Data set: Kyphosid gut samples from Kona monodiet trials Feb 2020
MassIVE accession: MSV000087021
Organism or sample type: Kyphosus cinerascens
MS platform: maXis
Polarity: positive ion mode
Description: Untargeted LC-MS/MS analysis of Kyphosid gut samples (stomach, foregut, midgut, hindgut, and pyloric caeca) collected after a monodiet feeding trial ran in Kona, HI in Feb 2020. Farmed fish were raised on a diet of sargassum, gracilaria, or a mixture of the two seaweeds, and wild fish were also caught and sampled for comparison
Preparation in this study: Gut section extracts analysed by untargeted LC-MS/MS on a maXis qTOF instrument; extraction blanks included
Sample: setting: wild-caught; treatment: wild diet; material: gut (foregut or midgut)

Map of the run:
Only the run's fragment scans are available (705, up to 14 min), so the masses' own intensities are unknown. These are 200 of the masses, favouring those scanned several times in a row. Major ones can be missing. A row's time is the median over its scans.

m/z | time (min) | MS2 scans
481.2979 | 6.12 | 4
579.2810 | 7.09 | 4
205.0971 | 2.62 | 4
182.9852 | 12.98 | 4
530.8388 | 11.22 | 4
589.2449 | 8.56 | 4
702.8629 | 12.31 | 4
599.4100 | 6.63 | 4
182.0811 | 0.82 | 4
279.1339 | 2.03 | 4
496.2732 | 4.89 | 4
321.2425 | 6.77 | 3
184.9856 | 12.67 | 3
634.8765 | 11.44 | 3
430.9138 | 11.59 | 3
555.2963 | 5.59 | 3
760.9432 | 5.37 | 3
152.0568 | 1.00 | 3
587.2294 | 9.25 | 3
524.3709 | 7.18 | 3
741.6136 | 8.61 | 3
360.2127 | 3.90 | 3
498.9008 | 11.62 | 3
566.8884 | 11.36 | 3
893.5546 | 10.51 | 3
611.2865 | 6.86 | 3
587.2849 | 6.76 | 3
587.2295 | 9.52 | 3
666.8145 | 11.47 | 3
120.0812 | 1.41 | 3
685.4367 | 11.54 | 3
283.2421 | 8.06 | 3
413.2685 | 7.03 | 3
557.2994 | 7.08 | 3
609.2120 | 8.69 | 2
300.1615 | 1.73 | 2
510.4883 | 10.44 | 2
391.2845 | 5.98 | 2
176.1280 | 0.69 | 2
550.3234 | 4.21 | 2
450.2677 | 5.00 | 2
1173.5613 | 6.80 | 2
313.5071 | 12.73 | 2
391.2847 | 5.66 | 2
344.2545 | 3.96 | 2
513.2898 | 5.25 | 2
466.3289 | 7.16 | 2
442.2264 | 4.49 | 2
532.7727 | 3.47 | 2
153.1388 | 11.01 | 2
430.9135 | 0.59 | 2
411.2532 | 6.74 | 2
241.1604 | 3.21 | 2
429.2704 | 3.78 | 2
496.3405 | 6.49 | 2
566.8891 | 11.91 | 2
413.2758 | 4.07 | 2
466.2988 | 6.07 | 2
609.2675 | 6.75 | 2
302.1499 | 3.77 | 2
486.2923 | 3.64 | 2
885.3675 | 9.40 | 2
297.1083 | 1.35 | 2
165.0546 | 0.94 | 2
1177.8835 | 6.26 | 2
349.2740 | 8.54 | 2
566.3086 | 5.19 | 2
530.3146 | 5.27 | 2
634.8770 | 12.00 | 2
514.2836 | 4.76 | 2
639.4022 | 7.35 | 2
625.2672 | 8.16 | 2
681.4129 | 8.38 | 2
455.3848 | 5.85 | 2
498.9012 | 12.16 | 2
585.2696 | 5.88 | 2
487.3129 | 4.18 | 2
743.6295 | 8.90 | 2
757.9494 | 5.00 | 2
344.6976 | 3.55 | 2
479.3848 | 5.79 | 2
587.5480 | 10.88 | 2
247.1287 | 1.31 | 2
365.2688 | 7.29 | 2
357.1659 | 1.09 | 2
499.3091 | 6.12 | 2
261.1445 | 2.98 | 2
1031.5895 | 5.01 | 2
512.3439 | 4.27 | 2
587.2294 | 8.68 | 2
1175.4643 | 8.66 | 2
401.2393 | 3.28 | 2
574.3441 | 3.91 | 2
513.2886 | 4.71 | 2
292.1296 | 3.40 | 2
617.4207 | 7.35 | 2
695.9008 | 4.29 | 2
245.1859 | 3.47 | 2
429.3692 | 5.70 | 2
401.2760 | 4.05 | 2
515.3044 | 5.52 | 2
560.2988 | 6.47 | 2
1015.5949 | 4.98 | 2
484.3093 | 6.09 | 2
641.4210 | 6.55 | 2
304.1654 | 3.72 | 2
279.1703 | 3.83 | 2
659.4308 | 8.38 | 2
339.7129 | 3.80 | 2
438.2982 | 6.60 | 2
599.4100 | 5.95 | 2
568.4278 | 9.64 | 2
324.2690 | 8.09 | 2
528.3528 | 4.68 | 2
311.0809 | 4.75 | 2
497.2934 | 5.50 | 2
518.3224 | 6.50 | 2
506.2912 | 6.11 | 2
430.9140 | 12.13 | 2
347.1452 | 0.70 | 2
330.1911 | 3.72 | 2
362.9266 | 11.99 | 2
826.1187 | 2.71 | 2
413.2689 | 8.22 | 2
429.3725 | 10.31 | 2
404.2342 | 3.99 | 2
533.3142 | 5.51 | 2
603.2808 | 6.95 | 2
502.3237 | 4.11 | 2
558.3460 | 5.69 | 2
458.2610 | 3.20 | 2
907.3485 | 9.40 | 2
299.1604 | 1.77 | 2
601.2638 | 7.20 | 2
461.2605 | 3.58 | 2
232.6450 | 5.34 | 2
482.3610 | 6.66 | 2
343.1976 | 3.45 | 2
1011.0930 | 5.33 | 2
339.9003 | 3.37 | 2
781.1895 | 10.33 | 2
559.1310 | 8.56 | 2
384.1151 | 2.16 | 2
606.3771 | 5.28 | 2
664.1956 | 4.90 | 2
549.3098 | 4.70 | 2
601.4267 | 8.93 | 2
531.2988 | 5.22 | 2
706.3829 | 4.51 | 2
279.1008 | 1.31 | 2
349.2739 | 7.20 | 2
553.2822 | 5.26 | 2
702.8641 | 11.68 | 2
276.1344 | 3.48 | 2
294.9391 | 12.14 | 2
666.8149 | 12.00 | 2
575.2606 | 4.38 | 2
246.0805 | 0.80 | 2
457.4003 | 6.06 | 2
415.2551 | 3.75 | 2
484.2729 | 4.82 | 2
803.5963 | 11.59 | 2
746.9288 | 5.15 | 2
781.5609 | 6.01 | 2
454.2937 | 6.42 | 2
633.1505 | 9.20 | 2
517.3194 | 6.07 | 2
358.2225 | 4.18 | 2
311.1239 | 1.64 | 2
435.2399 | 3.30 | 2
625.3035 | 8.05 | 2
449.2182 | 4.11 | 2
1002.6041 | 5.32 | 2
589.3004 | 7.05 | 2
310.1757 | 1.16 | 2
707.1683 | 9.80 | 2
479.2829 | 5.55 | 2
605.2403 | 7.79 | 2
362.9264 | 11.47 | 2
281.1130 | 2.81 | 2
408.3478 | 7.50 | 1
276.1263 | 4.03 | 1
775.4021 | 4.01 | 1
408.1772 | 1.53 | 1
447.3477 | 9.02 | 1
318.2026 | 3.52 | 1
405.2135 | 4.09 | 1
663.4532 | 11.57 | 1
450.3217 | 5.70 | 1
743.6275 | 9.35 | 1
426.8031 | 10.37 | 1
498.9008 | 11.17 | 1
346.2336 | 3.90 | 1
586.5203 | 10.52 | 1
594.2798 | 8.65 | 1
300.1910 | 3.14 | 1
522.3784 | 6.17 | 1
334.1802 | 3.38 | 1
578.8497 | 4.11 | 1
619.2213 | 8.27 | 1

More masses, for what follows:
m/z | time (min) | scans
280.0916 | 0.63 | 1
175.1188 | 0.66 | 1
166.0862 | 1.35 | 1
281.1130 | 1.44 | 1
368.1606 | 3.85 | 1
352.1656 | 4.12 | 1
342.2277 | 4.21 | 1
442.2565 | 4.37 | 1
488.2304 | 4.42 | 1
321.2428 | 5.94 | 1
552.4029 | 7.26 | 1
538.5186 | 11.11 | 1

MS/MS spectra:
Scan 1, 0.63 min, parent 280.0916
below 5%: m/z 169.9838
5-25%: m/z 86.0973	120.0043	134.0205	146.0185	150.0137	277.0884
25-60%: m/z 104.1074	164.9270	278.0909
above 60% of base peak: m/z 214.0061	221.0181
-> Tentatively Glycero-3-phosphocholine, C[N+](C)(C)CCOP(=O)([O-])OCC(O)CO or a related isomer (C8H20NO6P, [M+Na]+).
Peak formulas, by exact mass: 221.0181: C5H11NaO6P+ (C3H9N lost); 104.1074: C5H14NO+ (C3H6NaO5P lost); 86.0973: C5H12N+ (C3H8NaO6P lost)
Structure candidates for C8H20NO6P [M+Na]+, most likely first: Glycero-3-phosphocholine, C[N+](C)(C)CCOP(=O)([O-])OCC(O)CO 34%; beta-glycerylphosphocholine, C[N+](C)(C)CCOP(=O)([O-])OC(CO)CO 3%; something else 63%

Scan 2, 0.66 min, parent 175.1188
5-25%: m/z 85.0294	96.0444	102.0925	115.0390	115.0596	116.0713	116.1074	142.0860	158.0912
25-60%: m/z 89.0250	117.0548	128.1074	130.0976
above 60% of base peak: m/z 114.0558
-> Tentatively Arginine, NC(N)=NCCCC(N)C(=O)O (C6H14N4O2, [M+H]+). Class: Carboxylic acids and derivatives. This scan alone may not settle the call.
Peak formulas, by exact mass: 130.0976: C5H12N3O+ (CH3NO lost); 116.0713: C5H10NO2+ (CH5N3 lost); 114.0558: C5H8NO2+ (CH7N3 lost); 96.0444: C5H6NO+; 85.0294: C4H5O2+ (C2H10N4 lost)
Structure candidates for C6H14N4O2 [M+H]+, most likely first: Arginine, NC(N)=NCCCC(N)C(=O)O 58%; something else 42%

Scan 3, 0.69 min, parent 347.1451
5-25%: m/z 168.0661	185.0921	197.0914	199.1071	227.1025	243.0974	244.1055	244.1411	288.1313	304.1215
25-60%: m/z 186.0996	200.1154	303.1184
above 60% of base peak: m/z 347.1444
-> Tentative: Porphyra-334 (C14H22N2O8, [M+H]+), COC1=C(NC(C(=O)O)C(C)O)CC(O)(CO)CC1=NCC(=O)O, or a close isomer.
Peak formulas, by exact mass: 347.1444: C14H23N2O8+ (precursor); 303.1184: C12H19N2O7+ (C2H4O lost); 288.1313: C12H20N2O6+•; 244.1055: C10H16N2O5+•; 243.0974: C10H15N2O5+ (C4H8O3 lost); 227.1025: C10H15N2O4+ (C4H8O4 lost); 199.1071: C9H15N2O3+ (C5H8O5 lost); 197.0914: C9H13N2O3+ (C5H10O5 lost); 185.0921: C8H13N2O3+ (C6H10O5 lost)

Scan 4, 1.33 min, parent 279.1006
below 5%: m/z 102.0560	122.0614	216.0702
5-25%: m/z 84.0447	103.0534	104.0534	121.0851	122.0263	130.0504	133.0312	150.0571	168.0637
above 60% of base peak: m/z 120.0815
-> Tentatively gamma-Glutamylmethionine, CSCCC(NC(=O)CCC(N)C(=O)O)C(=O)O (C10H18N2O5S, [M+H]+).
Peak formulas, by exact mass: 133.0312: C5H9O2S+ (C5H10N2O3 lost); 130.0504: C5H8NO3+ (C5H11NO2S lost); 122.0263: C3H8NO2S+ (C7H11NO3 lost); 120.0815: C8H10N+; 104.0534: C4H10NS+ (C6H9NO5 lost); 103.0534: C8H7+; 102.0560: C4H8NO2+ (C6H11NO3S lost); 84.0447: C4H6NO+ (C6H13NO4S lost)
Structure candidates for C10H18N2O5S [M+H]+, most likely first: gamma-Glutamylmethionine, CSCCC(NC(=O)CCC(N)C(=O)O)C(=O)O 54%; something else 46%

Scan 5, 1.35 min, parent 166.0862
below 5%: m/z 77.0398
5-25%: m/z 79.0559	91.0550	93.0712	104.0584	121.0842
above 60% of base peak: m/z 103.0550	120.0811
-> Phenylalanine, C9H11NO2, [M+H]+, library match (level 2). SMILES NC(Cc1ccccc1)C(=O)O.
Peak formulas, by exact mass: 120.0811: C8H10N+ phenylalanine immonium; 103.0550: C8H7+ (CH5NO2 lost); 91.0550: C7H7+ benzyl/tropylium

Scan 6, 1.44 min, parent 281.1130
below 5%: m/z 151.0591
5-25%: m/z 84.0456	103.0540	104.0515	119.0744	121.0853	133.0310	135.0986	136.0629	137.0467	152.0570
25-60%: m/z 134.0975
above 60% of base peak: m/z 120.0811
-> [M+H]+ of C13H16N2O5; probably H-phe-asp-oh, NC(Cc1ccccc1)C(=O)NC(CC(=O)O)C(=O)O or a near isomer. This scan alone may not settle the call.
Peak formulas, by exact mass: 137.0467: C7H7NO2+•; 136.0629: C7H8N2O+•; 134.0975: C9H12N+ (C4H5NO5 lost); 120.0811: C8H10N+ (C5H7NO5 lost); 103.0540: C8H7+ (C5H10N2O5 lost)

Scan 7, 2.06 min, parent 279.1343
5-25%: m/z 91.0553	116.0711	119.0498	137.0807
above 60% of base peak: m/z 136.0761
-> Tentative: tyrosyl-proline (C14H18N2O4, [M+H]+), NC(Cc1ccc(O)cc1)C(=O)N1CCCC1C(=O)O, or a close isomer.
Peak formulas, by exact mass: 136.0761: C8H10NO+ (C6H9NO3 lost); 119.0498: C8H7O+ (C6H12N2O3 lost); 116.0711: C5H10NO2+ (C9H9NO2 lost); 91.0553: C7H7+ (C7H12N2O4 lost)

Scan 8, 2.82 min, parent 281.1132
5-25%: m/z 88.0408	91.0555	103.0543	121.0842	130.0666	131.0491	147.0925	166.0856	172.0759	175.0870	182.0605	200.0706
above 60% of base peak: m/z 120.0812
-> Asp-Phe, C13H16N2O5, [M+H]+, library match (level 2). SMILES NC(CC(=O)O)C(O)=NC(Cc1ccccc1)C(=O)O.
Peak formulas, by exact mass: 200.0706: C12H10NO2+; 182.0605: C12H8NO+; 175.0870: C10H11N2O+ (C3H6O4 lost); 172.0759: C11H10NO+ (C2H7NO4 lost); 166.0856: C9H12NO2+ (C4H5NO3 lost); 131.0491: C9H7O+ (C4H10N2O4 lost); 120.0812: C8H10N+ phenylalanine immonium; 103.0543: C8H7+ (C5H10N2O5 lost)

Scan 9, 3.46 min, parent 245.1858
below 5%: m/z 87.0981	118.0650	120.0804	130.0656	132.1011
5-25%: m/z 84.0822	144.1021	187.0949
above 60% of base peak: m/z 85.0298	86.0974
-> Tentatively Leucylleucine, CC(C)CC(N)C(=O)NC(CC(C)C)C(=O)O or a related isomer (C12H24N2O3, [M+H]+). Class: Carboxylic acids and derivatives. This scan alone may not settle the call.
Peak formulas, by exact mass: 144.1021: C7H14NO2+ (C5H11NO lost); 132.1011: C6H14NO2+ (C6H11NO lost); 130.0656: C9H8N+; 120.0804: C8H10N+; 118.0650: C8H8N+; 86.0974: C5H12N+ (C7H13NO3 lost)
Structure candidates for C12H24N2O3 [M+H]+, most likely first: Leucylleucine, CC(C)CC(N)C(=O)NC(CC(C)C)C(=O)O 11%; Isoleucylisoleucine, CCC(C)C(N)C(=O)NC(C(=O)O)C(C)CC 5%; H-Leu-Ile-OH, CCC(C)C(NC(=O)C(N)CC(C)C)C(=O)O 5%; H-Ile-Leu-OH, CCC(C)C(N)C(=O)NC(CC(C)C)C(=O)O 3%; something else 76%

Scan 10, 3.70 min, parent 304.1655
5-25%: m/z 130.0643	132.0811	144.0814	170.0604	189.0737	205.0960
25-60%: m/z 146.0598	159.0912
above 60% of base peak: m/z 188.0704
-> Tentatively Val-trp, CC(C)C(N)C(=O)NC(Cc1c[nH]c2ccccc12)C(=O)O or a related isomer (C16H21N3O3, [M+H]+). Class: Carboxylic acids and derivatives.
Peak formulas, by exact mass: 188.0704: C11H10NO2+ (C5H12N2O lost); 170.0604: C11H8NO+ (C5H14N2O2 lost); 159.0912: C10H11N2+ (C6H11NO3 lost); 146.0598: C9H8NO+ (C7H14N2O2 lost); 144.0814: C10H10N+ (C6H12N2O3 lost); 132.0811: C9H10N+ (C7H12N2O3 lost); 130.0643: C9H8N+ (C7H14N2O3 lost)

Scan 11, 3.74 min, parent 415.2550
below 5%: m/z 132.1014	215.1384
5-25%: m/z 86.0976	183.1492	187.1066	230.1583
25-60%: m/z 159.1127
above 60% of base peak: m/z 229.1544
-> Tentatively CCC(C)C(NC(=O)C1CCCN1C(=O)C(NC(=O)C(N)CO)C(C)C)C(=O)O or a related isomer (C19H34N4O6, [M+H]+).
Peak formulas, by exact mass: 229.1544: C11H21N2O3+ (C8H14N2O3 lost); 215.1384: C10H19N2O3+; 183.1492: C10H19N2O+; 159.1127: C7H15N2O2+; 132.1014: C6H14NO2+
Structure candidates for C19H34N4O6 [M+H]+, most likely first: CCC(C)C(NC(=O)C1CCCN1C(=O)C(NC(=O)C(N)CO)C(C)C)C(=O)O 26%; CC(C)CC(NC(=O)C1CCCN1C(=O)C(NC(=O)C(N)CO)C(C)C)C(=O)O (in silico) 6%; something else 68%

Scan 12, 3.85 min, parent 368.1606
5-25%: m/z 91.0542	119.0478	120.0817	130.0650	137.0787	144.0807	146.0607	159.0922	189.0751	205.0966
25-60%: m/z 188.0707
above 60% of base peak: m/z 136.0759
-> [M+H]+ of C20H21N3O4; probably YW dipeptide, NC(Cc1ccc(O)cc1)C(=O)NC(Cc1c[nH]c2ccccc12)C(=O)O or a near isomer.
Peak formulas, by exact mass: 205.0966: C11H13N2O2+ (C9H9NO2 lost); 188.0707: C11H10NO2+ (C9H12N2O2 lost); 159.0922: C10H11N2+; 146.0607: C9H8NO+; 144.0807: C10H10N+; 136.0759: C8H10NO+; 130.0650: C9H8N+; 120.0817: C8H10N+; 91.0542: C7H7+

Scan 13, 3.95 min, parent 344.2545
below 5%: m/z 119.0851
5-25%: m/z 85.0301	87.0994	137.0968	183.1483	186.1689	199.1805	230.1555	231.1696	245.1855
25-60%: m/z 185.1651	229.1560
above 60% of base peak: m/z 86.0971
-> Tentatively Leu-Val-Ile, CCC(C)C(NC(=O)C(NC(=O)C(N)CC(C)C)C(C)C)C(=O)O or a related isomer (C17H33N3O4, [M+H]+).
Peak formulas, by exact mass: 245.1855: C12H25N2O3+ (C5H9NO lost); 231.1696: C11H23N2O3+ (C6H11NO lost); 199.1805: C11H23N2O+ (C6H11NO3 lost); 185.1651: C10H21N2O+ (C7H13NO3 lost); 137.0968: C9H13O+; 119.0851: C9H11+; 86.0971: C5H12N+

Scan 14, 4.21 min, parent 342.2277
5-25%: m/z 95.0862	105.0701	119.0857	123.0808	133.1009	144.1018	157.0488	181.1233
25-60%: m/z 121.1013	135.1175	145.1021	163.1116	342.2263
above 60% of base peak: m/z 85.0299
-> acylcarnitine; CAR 11:2;O; C18H31NO5; [M+H]+. The places of the oxygens and of any double bond are not determined.
Peak formulas, by exact mass: 342.2263: C18H32NO5+ (precursor); 181.1233: C11H17O2+ (C7H15NO3 lost); 163.1116: C11H15O+ (C7H17NO4 lost); 157.0488: C7H9O4+ (C11H23NO lost); 145.1021: C11H13+; 144.1018: C7H14NO2+ (C11H18O3 lost); 135.1175: C10H15+; 133.1009: C10H13+; 123.0808: C8H11O+; 121.1013: C9H13+; 119.0857: C9H11+; 105.0701: C8H9+; 95.0862: C7H11+

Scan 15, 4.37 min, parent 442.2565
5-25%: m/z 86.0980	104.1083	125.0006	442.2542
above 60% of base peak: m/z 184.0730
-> Tentatively the lipid LPC 11:0;O (C19H40NO8P, [M+H]+).
Peak formulas, by exact mass: 442.2542: C19H41NO8P+ (precursor); 184.0730: C5H15NO4P+; 125.0006: C2H6O4P+

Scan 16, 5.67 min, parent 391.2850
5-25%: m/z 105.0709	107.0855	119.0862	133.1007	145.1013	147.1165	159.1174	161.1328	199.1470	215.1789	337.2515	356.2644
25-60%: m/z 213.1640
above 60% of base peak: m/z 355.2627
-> [M+H-H2O]+, C24H40O5, CC(CCC(=O)O)C1CCC2C3C(O)CC4CC(O)CCC4(C)C3CC(O)C12C, cholic acid [level 2] Could also be Cygnocholic acid (CC(CCC(=O)O)C1CC(O)C2C3C(O)CC4CC(O)CCC4(C)C3CCC12C).
Peak formulas, by exact mass: 355.2627: C24H35O2+ (2 H2O lost); 215.1789: C16H23+ (C8H16O4 lost); 213.1640: C16H21+ (C8H18O4 lost); 161.1328: C12H17+; 159.1174: C12H15+; 147.1165: C11H15+; 145.1013: C11H13+; 133.1007: C10H13+; 119.0862: C9H11+; 107.0855: C8H11+; 105.0709: C8H9+

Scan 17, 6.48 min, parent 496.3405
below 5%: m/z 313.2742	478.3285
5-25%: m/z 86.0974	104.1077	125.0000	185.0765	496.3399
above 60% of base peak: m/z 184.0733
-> Fragments are those of a lysophosphatidylcholine. Mass fits LPC 16:0, C24H50NO7P, as [M+H]+.
Peak formulas, by exact mass: 496.3399: C24H51NO7P+ (precursor); 478.3285: C24H49NO6P+ (H2O lost); 313.2742: C19H37O3+ (C5H14NO4P lost); 184.0733: C5H15NO4P+; 125.0000: C2H6O4P+; 104.1077: C5H14NO+; 86.0974: C5H12N+

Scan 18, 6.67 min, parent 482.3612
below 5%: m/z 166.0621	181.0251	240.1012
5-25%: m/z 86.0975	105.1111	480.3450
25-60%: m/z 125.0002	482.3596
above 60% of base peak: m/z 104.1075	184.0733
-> LPC O-16:0, C24H52NO6P, [M+H]+ (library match).
Peak formulas, by exact mass: 482.3596: C24H53NO6P+ (precursor); 184.0733: C5H15NO4P+; 166.0621: C5H13NO3P+; 125.0002: C2H6O4P+; 104.1075: C5H14NO+; 86.0975: C5H12N+

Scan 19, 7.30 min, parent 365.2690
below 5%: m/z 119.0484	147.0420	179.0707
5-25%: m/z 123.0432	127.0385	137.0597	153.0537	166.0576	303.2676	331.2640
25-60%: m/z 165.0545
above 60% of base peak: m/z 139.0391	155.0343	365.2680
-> Tentatively 1-(2,4,6-trihydroxyphenyl)hexadecan-1-one, CCCCCCCCCCCCCCCC(=O)c1c(O)cc(O)cc1O or a related isomer (C22H36O4, [M+H]+).
Peak formulas, by exact mass: 365.2680: C22H37O4+ (precursor); 303.2676: C21H35O+ (CH2O3 lost); 179.0707: C10H11O3+ (C12H26O lost); 165.0545: C9H9O3+; 155.0343: C7H7O4+; 139.0391: C7H7O3+; 137.0597: C8H9O2+; 127.0385: C6H7O3+; 119.0484: C8H7O+
Structure candidates for C22H36O4 [M+H]+, most likely first: 1-(2,4,6-trihydroxyphenyl)hexadecan-1-one, CCCCCCCCCCCCCCCC(=O)c1c(O)cc(O)cc1O 41%; 1-(2,3,4-trihydroxyphenyl)hexadecan-1-one, CCCCCCCCCCCCCCCC(=O)c1ccc(O)c(O)c1O 19%; something else 40%

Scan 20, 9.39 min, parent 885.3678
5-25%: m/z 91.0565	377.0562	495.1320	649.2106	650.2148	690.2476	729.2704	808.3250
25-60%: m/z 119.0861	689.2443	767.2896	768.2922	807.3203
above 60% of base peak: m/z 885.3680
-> Tentatively CC(C)(c1ccccc1)c1ccc(OP2(=O)OCC3(CO2)COP(=O)(Oc2ccc(C(C)(C)c4ccccc4)cc2C(C)(C)c2ccccc2)OC3)c(C(C)(C)c2ccccc2)c1 (C53H58O8P2, [M+H]+).
Peak formulas, by exact mass: 885.3680: C53H59O8P2+ (precursor); 807.3203: C47H53O8P2+ (C6H6 lost); 768.2922: C51H46O3P2+•; 767.2896: C44H49O8P2+ (C9H10 lost); 649.2106: C35H39O8P2+; 377.0562: C14H19O8P2+; 119.0861: C9H11+
Structure candidates for C53H58O8P2 [M+H]+, most likely first: CC(C)(c1ccccc1)c1ccc(OP2(=O)OCC3(CO2)COP(=O)(Oc2ccc(C(C)(C)c4ccccc4)cc2C(C)(C)c2ccccc2)OC3)c(C(C)(C)c2ccccc2)c1 55%; something else 45%

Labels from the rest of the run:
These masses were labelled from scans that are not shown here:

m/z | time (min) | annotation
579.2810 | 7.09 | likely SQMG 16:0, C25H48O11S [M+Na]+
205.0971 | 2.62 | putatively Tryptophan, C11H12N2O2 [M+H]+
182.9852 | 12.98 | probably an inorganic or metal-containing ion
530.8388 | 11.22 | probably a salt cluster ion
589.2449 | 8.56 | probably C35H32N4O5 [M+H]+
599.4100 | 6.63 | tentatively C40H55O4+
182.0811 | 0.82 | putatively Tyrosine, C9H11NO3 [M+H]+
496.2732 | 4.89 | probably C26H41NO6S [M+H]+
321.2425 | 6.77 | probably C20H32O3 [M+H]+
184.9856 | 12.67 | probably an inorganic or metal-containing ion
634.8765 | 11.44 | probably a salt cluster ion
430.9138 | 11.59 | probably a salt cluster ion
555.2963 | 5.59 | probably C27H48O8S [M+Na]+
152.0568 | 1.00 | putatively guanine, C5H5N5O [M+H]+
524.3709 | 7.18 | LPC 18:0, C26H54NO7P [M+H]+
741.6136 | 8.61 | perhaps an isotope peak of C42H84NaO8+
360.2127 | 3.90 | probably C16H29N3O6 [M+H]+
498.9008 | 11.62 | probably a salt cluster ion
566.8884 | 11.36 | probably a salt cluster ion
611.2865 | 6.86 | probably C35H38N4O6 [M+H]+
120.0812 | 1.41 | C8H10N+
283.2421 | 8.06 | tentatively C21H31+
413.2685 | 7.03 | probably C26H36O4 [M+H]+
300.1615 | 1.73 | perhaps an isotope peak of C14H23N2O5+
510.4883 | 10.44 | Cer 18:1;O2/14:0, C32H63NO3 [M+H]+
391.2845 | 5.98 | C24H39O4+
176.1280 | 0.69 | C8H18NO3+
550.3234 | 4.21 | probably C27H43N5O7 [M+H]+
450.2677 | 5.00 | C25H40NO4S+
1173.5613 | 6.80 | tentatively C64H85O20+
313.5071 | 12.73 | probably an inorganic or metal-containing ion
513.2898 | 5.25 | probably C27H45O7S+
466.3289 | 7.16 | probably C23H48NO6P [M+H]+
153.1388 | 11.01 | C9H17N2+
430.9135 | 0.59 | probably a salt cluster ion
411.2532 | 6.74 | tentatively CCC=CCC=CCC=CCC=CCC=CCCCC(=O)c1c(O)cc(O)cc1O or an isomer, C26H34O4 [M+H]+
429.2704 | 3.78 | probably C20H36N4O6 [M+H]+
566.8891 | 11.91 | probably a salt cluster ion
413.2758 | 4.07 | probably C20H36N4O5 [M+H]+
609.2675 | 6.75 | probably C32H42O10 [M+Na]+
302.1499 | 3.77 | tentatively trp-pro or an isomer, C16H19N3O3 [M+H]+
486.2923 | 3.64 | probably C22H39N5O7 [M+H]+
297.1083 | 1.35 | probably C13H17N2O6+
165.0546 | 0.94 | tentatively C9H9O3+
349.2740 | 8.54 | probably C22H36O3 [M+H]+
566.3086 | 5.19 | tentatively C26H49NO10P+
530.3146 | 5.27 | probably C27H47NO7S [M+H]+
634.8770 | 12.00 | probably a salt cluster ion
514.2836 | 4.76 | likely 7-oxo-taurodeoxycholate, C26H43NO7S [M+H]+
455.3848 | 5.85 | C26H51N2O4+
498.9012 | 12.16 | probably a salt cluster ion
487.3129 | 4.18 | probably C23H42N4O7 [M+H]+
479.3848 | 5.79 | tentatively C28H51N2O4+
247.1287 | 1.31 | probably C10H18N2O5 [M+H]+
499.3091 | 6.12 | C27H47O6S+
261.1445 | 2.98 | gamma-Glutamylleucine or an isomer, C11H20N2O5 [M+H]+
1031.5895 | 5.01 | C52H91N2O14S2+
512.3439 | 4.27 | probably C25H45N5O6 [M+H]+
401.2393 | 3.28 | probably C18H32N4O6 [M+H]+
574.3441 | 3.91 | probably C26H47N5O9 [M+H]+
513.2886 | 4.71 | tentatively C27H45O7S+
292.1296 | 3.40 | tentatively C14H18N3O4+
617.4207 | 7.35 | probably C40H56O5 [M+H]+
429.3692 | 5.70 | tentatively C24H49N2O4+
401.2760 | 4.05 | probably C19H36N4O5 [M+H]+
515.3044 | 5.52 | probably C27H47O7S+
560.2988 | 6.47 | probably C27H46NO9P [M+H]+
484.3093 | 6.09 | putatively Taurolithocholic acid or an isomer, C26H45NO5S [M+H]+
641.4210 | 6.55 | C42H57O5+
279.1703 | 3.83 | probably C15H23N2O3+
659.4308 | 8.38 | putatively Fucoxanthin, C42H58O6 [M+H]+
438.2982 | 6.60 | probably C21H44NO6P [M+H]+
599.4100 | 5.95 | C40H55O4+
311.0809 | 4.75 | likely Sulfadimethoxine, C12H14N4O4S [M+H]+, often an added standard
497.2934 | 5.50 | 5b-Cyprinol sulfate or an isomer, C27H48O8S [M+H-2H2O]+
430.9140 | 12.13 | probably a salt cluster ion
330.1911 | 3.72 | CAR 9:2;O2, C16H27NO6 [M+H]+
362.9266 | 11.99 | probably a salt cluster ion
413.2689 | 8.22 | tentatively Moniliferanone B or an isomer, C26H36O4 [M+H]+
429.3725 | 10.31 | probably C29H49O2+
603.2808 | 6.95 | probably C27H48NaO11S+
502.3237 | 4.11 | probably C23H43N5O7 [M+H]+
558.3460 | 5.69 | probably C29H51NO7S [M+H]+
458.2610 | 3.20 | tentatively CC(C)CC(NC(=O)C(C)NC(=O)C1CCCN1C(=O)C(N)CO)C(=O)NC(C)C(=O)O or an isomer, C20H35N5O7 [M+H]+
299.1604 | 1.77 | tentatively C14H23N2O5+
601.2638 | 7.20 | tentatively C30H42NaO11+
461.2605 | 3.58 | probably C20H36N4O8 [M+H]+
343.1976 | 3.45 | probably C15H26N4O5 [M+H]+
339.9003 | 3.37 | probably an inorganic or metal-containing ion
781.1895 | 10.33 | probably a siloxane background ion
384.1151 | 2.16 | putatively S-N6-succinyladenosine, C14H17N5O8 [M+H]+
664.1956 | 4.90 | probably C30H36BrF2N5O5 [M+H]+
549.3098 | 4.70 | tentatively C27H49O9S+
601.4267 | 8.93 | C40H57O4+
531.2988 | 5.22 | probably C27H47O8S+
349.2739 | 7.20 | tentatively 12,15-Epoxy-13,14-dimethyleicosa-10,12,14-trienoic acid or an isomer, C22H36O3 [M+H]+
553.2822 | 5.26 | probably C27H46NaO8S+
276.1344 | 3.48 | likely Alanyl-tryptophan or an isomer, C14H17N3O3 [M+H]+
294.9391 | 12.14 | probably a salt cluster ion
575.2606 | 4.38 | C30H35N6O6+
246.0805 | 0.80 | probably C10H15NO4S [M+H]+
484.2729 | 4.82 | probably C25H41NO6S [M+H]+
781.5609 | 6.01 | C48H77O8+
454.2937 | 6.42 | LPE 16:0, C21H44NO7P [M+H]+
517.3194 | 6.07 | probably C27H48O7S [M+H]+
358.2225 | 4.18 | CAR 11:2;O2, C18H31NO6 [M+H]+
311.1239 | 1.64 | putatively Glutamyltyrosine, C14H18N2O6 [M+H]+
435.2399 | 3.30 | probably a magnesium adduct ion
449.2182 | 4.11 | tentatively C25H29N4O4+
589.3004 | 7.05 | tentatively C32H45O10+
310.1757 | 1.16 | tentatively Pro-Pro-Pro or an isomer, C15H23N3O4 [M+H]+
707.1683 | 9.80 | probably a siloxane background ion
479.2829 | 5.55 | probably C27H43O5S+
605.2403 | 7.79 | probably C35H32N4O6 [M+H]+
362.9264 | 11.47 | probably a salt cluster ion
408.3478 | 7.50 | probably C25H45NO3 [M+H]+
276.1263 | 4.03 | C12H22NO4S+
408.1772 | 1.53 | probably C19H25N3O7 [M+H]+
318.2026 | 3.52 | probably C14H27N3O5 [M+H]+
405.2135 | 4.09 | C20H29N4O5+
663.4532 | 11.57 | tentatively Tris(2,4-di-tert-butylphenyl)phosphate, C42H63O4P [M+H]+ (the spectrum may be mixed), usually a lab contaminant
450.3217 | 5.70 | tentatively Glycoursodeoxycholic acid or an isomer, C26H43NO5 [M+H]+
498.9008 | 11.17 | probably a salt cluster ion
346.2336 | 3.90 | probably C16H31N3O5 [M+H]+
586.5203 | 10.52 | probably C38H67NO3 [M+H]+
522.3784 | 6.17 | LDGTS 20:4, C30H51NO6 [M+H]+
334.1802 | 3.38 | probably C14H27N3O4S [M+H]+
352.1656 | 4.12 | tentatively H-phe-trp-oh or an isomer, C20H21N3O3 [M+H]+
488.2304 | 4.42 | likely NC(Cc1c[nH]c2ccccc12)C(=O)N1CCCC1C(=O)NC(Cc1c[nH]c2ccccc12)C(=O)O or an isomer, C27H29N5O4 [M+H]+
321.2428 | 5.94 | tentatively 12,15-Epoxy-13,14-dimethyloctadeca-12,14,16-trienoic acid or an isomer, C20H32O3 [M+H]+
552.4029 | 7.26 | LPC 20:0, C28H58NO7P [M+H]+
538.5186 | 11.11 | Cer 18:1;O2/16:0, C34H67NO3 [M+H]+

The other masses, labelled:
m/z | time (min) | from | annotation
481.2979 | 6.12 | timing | probably [M+H-2H2O]+ of the molecule that gives 517.3194 (C27H48O7S)
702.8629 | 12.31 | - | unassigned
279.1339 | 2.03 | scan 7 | tentatively tyrosyl-proline or an isomer, C14H18N2O4 [M+H]+
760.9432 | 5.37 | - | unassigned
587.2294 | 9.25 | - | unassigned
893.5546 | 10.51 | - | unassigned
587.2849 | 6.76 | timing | probably [M+H]+ of the molecule that gives 609.2675 (C32H42O10)
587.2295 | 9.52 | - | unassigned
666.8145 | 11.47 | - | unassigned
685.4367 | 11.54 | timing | probably [M+Na]+ of the molecule that gives 663.4532 (tentatively Tris(2,4-di-tert-butylphenyl)phosphate), usually a lab contaminant
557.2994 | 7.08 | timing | probably [M+H]+ of the molecule that gives 579.2810 (likely SQMG 16:0)
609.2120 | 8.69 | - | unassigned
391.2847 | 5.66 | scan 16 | putatively cholic acid or an isomer, C24H40O5 [M+H-H2O]+
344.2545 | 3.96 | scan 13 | tentatively Leu-Val-Ile or an isomer, C17H33N3O4 [M+H]+
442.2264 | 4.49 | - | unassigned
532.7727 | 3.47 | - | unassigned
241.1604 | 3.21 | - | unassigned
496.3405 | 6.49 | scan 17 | LPC 16:0, C24H50NO7P [M+H]+
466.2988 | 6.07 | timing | probably [M+H-H2O]+ of the molecule that gives 484.3093 (putatively Taurolithocholic acid or an isomer)
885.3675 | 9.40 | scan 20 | tentatively CC(C)(c1ccccc1)c1ccc(OP2(=O)OCC3(CO2)COP(=O)(Oc2ccc(C(C)(C)c4ccccc4)cc2C(C)(C)c2ccccc2)OC3)c(C(C)(C)c2ccccc2)c1, C53H58O8P2 [M+H]+, usually a lab contaminant
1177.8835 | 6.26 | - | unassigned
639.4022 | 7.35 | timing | probably [M+Na]+ of the molecule that gives 617.4207 (C40H56O5)
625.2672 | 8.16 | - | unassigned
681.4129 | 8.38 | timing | probably [M+Na]+ of the molecule that gives 659.4308 (putatively Fucoxanthin)
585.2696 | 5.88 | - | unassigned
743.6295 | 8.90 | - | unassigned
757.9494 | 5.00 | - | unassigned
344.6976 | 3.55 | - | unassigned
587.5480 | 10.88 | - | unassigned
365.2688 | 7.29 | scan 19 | tentatively 1-(2,4,6-trihydroxyphenyl)hexadecan-1-one or an isomer, C22H36O4 [M+H]+
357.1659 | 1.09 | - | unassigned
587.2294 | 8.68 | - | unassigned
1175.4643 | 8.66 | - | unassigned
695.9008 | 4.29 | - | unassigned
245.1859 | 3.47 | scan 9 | tentatively Leucylleucine or an isomer, C12H24N2O3 [M+H]+
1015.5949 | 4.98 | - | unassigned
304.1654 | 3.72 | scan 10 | tentatively Val-trp or an isomer, C16H21N3O3 [M+H]+
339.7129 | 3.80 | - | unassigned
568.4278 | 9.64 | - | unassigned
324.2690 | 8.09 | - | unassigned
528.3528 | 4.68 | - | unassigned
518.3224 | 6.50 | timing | probably [M+Na]+ of the molecule that gives 496.3405 (LPC 16:0)
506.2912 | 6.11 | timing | probably [M+Na]+ of the molecule that gives 484.3093 (putatively Taurolithocholic acid or an isomer)
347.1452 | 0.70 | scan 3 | tentatively Porphyra-334 or an isomer, C14H22N2O8 [M+H]+
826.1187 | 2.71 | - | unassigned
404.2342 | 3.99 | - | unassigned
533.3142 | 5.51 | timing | probably [M+H]+ of the molecule that gives 555.2963 (C27H48O8S)
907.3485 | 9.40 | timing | probably [M+Na]+ of the molecule that gives 885.3675 (C53H58O8P2), usually a lab contaminant
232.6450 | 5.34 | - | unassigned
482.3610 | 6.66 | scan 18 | putatively LPC O-16:0, C24H52NO6P [M+H]+
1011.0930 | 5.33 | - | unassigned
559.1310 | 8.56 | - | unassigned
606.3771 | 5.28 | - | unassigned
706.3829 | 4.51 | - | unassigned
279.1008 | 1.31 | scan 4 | tentatively gamma-Glutamylmethionine, C10H18N2O5S [M+H]+
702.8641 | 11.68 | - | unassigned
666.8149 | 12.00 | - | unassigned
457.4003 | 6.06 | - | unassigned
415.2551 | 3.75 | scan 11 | tentatively CCC(C)C(NC(=O)C1CCCN1C(=O)C(NC(=O)C(N)CO)C(C)C)C(=O)O or an isomer, C19H34N4O6 [M+H]+
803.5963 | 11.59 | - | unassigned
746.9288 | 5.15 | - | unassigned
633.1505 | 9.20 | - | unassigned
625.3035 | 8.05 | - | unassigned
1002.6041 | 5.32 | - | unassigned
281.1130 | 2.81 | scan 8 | putatively Asp-Phe, C13H16N2O5 [M+H]+
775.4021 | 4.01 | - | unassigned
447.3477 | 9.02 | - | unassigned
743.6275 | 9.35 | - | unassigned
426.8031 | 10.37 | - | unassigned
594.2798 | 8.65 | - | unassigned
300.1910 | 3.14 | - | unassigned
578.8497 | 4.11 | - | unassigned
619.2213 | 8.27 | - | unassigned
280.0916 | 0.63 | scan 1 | tentatively Glycero-3-phosphocholine or an isomer, C8H20NO6P [M+Na]+
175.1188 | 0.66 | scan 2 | tentatively Arginine, C6H14N4O2 [M+H]+
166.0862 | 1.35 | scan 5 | putatively Phenylalanine, C9H11NO2 [M+H]+
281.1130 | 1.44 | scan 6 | likely H-phe-asp-oh or an isomer, C13H16N2O5 [M+H]+
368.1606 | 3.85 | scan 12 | likely YW dipeptide or an isomer, C20H21N3O4 [M+H]+
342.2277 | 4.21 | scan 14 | CAR 11:2;O, C18H31NO5 [M+H]+
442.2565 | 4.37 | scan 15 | tentatively LPC 11:0;O, C19H40NO8P [M+H]+

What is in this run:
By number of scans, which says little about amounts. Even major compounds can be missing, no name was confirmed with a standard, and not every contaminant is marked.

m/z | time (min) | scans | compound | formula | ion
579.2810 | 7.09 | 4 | likely SQMG 16:0 | C25H48O11S | [M+Na]+
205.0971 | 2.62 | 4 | putatively Tryptophan | C11H12N2O2 | [M+H]+
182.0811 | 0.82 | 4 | putatively Tyrosine | C9H11NO3 | [M+H]+
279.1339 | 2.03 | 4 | tentatively tyrosyl-proline or an isomer | C14H18N2O4 | [M+H]+
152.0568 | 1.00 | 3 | putatively guanine | C5H5N5O | [M+H]+
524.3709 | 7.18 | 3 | LPC 18:0 | C26H54NO7P | [M+H]+
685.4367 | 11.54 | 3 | tentatively Tris(2,4-di-tert-butylphenyl)phosphate (the spectrum may be mixed), usually a lab contaminant | C42H63O4P | probably [M+Na]+
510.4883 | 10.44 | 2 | Cer 18:1;O2/14:0 | C32H63NO3 | [M+H]+
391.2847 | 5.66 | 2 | putatively cholic acid or an isomer | C24H40O5 | [M+H-H2O]+
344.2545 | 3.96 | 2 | tentatively Leu-Val-Ile or an isomer | C17H33N3O4 | [M+H]+
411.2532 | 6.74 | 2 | tentatively CCC=CCC=CCC=CCC=CCC=CCCCC(=O)c1c(O)cc(O)cc1O or an isomer | C26H34O4 | [M+H]+
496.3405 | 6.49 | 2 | LPC 16:0 | C24H50NO7P | [M+H]+
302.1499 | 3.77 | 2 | tentatively trp-pro or an isomer | C16H19N3O3 | [M+H]+
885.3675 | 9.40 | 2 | tentatively CC(C)(c1ccccc1)c1ccc(OP2(=O)OCC3(CO2)COP(=O)(Oc2ccc(C(C)(C)c4ccccc4)cc2C(C)(C)c2ccccc2)OC3)c(C(C)(C)c2ccccc2)c1, usually a lab contaminant | C53H58O8P2 | [M+H]+
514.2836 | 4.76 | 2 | likely 7-oxo-taurodeoxycholate | C26H43NO7S | [M+H]+
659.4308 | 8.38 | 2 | putatively Fucoxanthin | C42H58O6 | [M+H]+
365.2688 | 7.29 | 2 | tentatively 1-(2,4,6-trihydroxyphenyl)hexadecan-1-one or an isomer | C22H36O4 | [M+H]+
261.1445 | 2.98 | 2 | gamma-Glutamylleucine or an isomer | C11H20N2O5 | [M+H]+
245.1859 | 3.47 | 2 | tentatively Leucylleucine or an isomer | C12H24N2O3 | [M+H]+
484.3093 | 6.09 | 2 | putatively Taurolithocholic acid or an isomer | C26H45NO5S | [M+H]+
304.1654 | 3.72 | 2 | tentatively Val-trp or an isomer | C16H21N3O3 | [M+H]+
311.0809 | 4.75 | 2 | likely Sulfadimethoxine, often an added standard | C12H14N4O4S | [M+H]+
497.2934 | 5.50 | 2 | 5b-Cyprinol sulfate or an isomer | C27H48O8S | [M+H-2H2O]+
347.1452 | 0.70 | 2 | tentatively Porphyra-334 or an isomer | C14H22N2O8 | [M+H]+
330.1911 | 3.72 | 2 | CAR 9:2;O2 | C16H27NO6 | [M+H]+
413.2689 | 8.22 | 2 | tentatively Moniliferanone B or an isomer | C26H36O4 | [M+H]+
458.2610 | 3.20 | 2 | tentatively CC(C)CC(NC(=O)C(C)NC(=O)C1CCCN1C(=O)C(N)CO)C(=O)NC(C)C(=O)O or an isomer | C20H35N5O7 | [M+H]+
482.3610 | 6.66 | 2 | putatively LPC O-16:0 | C24H52NO6P | [M+H]+
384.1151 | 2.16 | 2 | putatively S-N6-succinyladenosine | C14H17N5O8 | [M+H]+
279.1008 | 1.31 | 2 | tentatively gamma-Glutamylmethionine | C10H18N2O5S | [M+H]+
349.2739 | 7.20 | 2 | tentatively 12,15-Epoxy-13,14-dimethyleicosa-10,12,14-trienoic acid or an isomer | C22H36O3 | [M+H]+
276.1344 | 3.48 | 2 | likely Alanyl-tryptophan or an isomer | C14H17N3O3 | [M+H]+
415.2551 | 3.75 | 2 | tentatively CCC(C)C(NC(=O)C1CCCN1C(=O)C(NC(=O)C(N)CO)C(C)C)C(=O)O or an isomer | C19H34N4O6 | [M+H]+
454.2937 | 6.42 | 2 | LPE 16:0 | C21H44NO7P | [M+H]+
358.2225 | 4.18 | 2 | CAR 11:2;O2 | C18H31NO6 | [M+H]+
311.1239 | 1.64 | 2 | putatively Glutamyltyrosine | C14H18N2O6 | [M+H]+
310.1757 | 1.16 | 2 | tentatively Pro-Pro-Pro or an isomer | C15H23N3O4 | [M+H]+
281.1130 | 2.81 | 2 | putatively Asp-Phe | C13H16N2O5 | [M+H]+
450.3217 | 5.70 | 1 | tentatively Glycoursodeoxycholic acid or an isomer | C26H43NO5 | [M+H]+
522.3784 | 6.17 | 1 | LDGTS 20:4 | C30H51NO6 | [M+H]+
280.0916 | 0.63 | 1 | tentatively Glycero-3-phosphocholine or an isomer | C8H20NO6P | [M+Na]+
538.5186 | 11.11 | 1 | Cer 18:1;O2/16:0 | C34H67NO3 | [M+H]+
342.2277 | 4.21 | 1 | CAR 11:2;O | C18H31NO5 | [M+H]+
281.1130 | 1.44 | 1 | likely H-phe-asp-oh or an isomer | C13H16N2O5 | [M+H]+
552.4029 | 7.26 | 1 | LPC 20:0 | C28H58NO7P | [M+H]+
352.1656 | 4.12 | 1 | tentatively H-phe-trp-oh or an isomer | C20H21N3O3 | [M+H]+
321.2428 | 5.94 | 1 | tentatively 12,15-Epoxy-13,14-dimethyloctadeca-12,14,16-trienoic acid or an isomer | C20H32O3 | [M+H]+
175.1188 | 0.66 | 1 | tentatively Arginine | C6H14N4O2 | [M+H]+
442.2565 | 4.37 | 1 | tentatively LPC 11:0;O | C19H40NO8P | [M+H]+
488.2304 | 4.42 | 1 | likely NC(Cc1c[nH]c2ccccc12)C(=O)N1CCCC1C(=O)NC(Cc1c[nH]c2ccccc12)C(=O)O or an isomer | C27H29N5O4 | [M+H]+
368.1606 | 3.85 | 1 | likely YW dipeptide or an isomer | C20H21N3O4 | [M+H]+
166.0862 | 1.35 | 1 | putatively Phenylalanine | C9H11NO2 | [M+H]+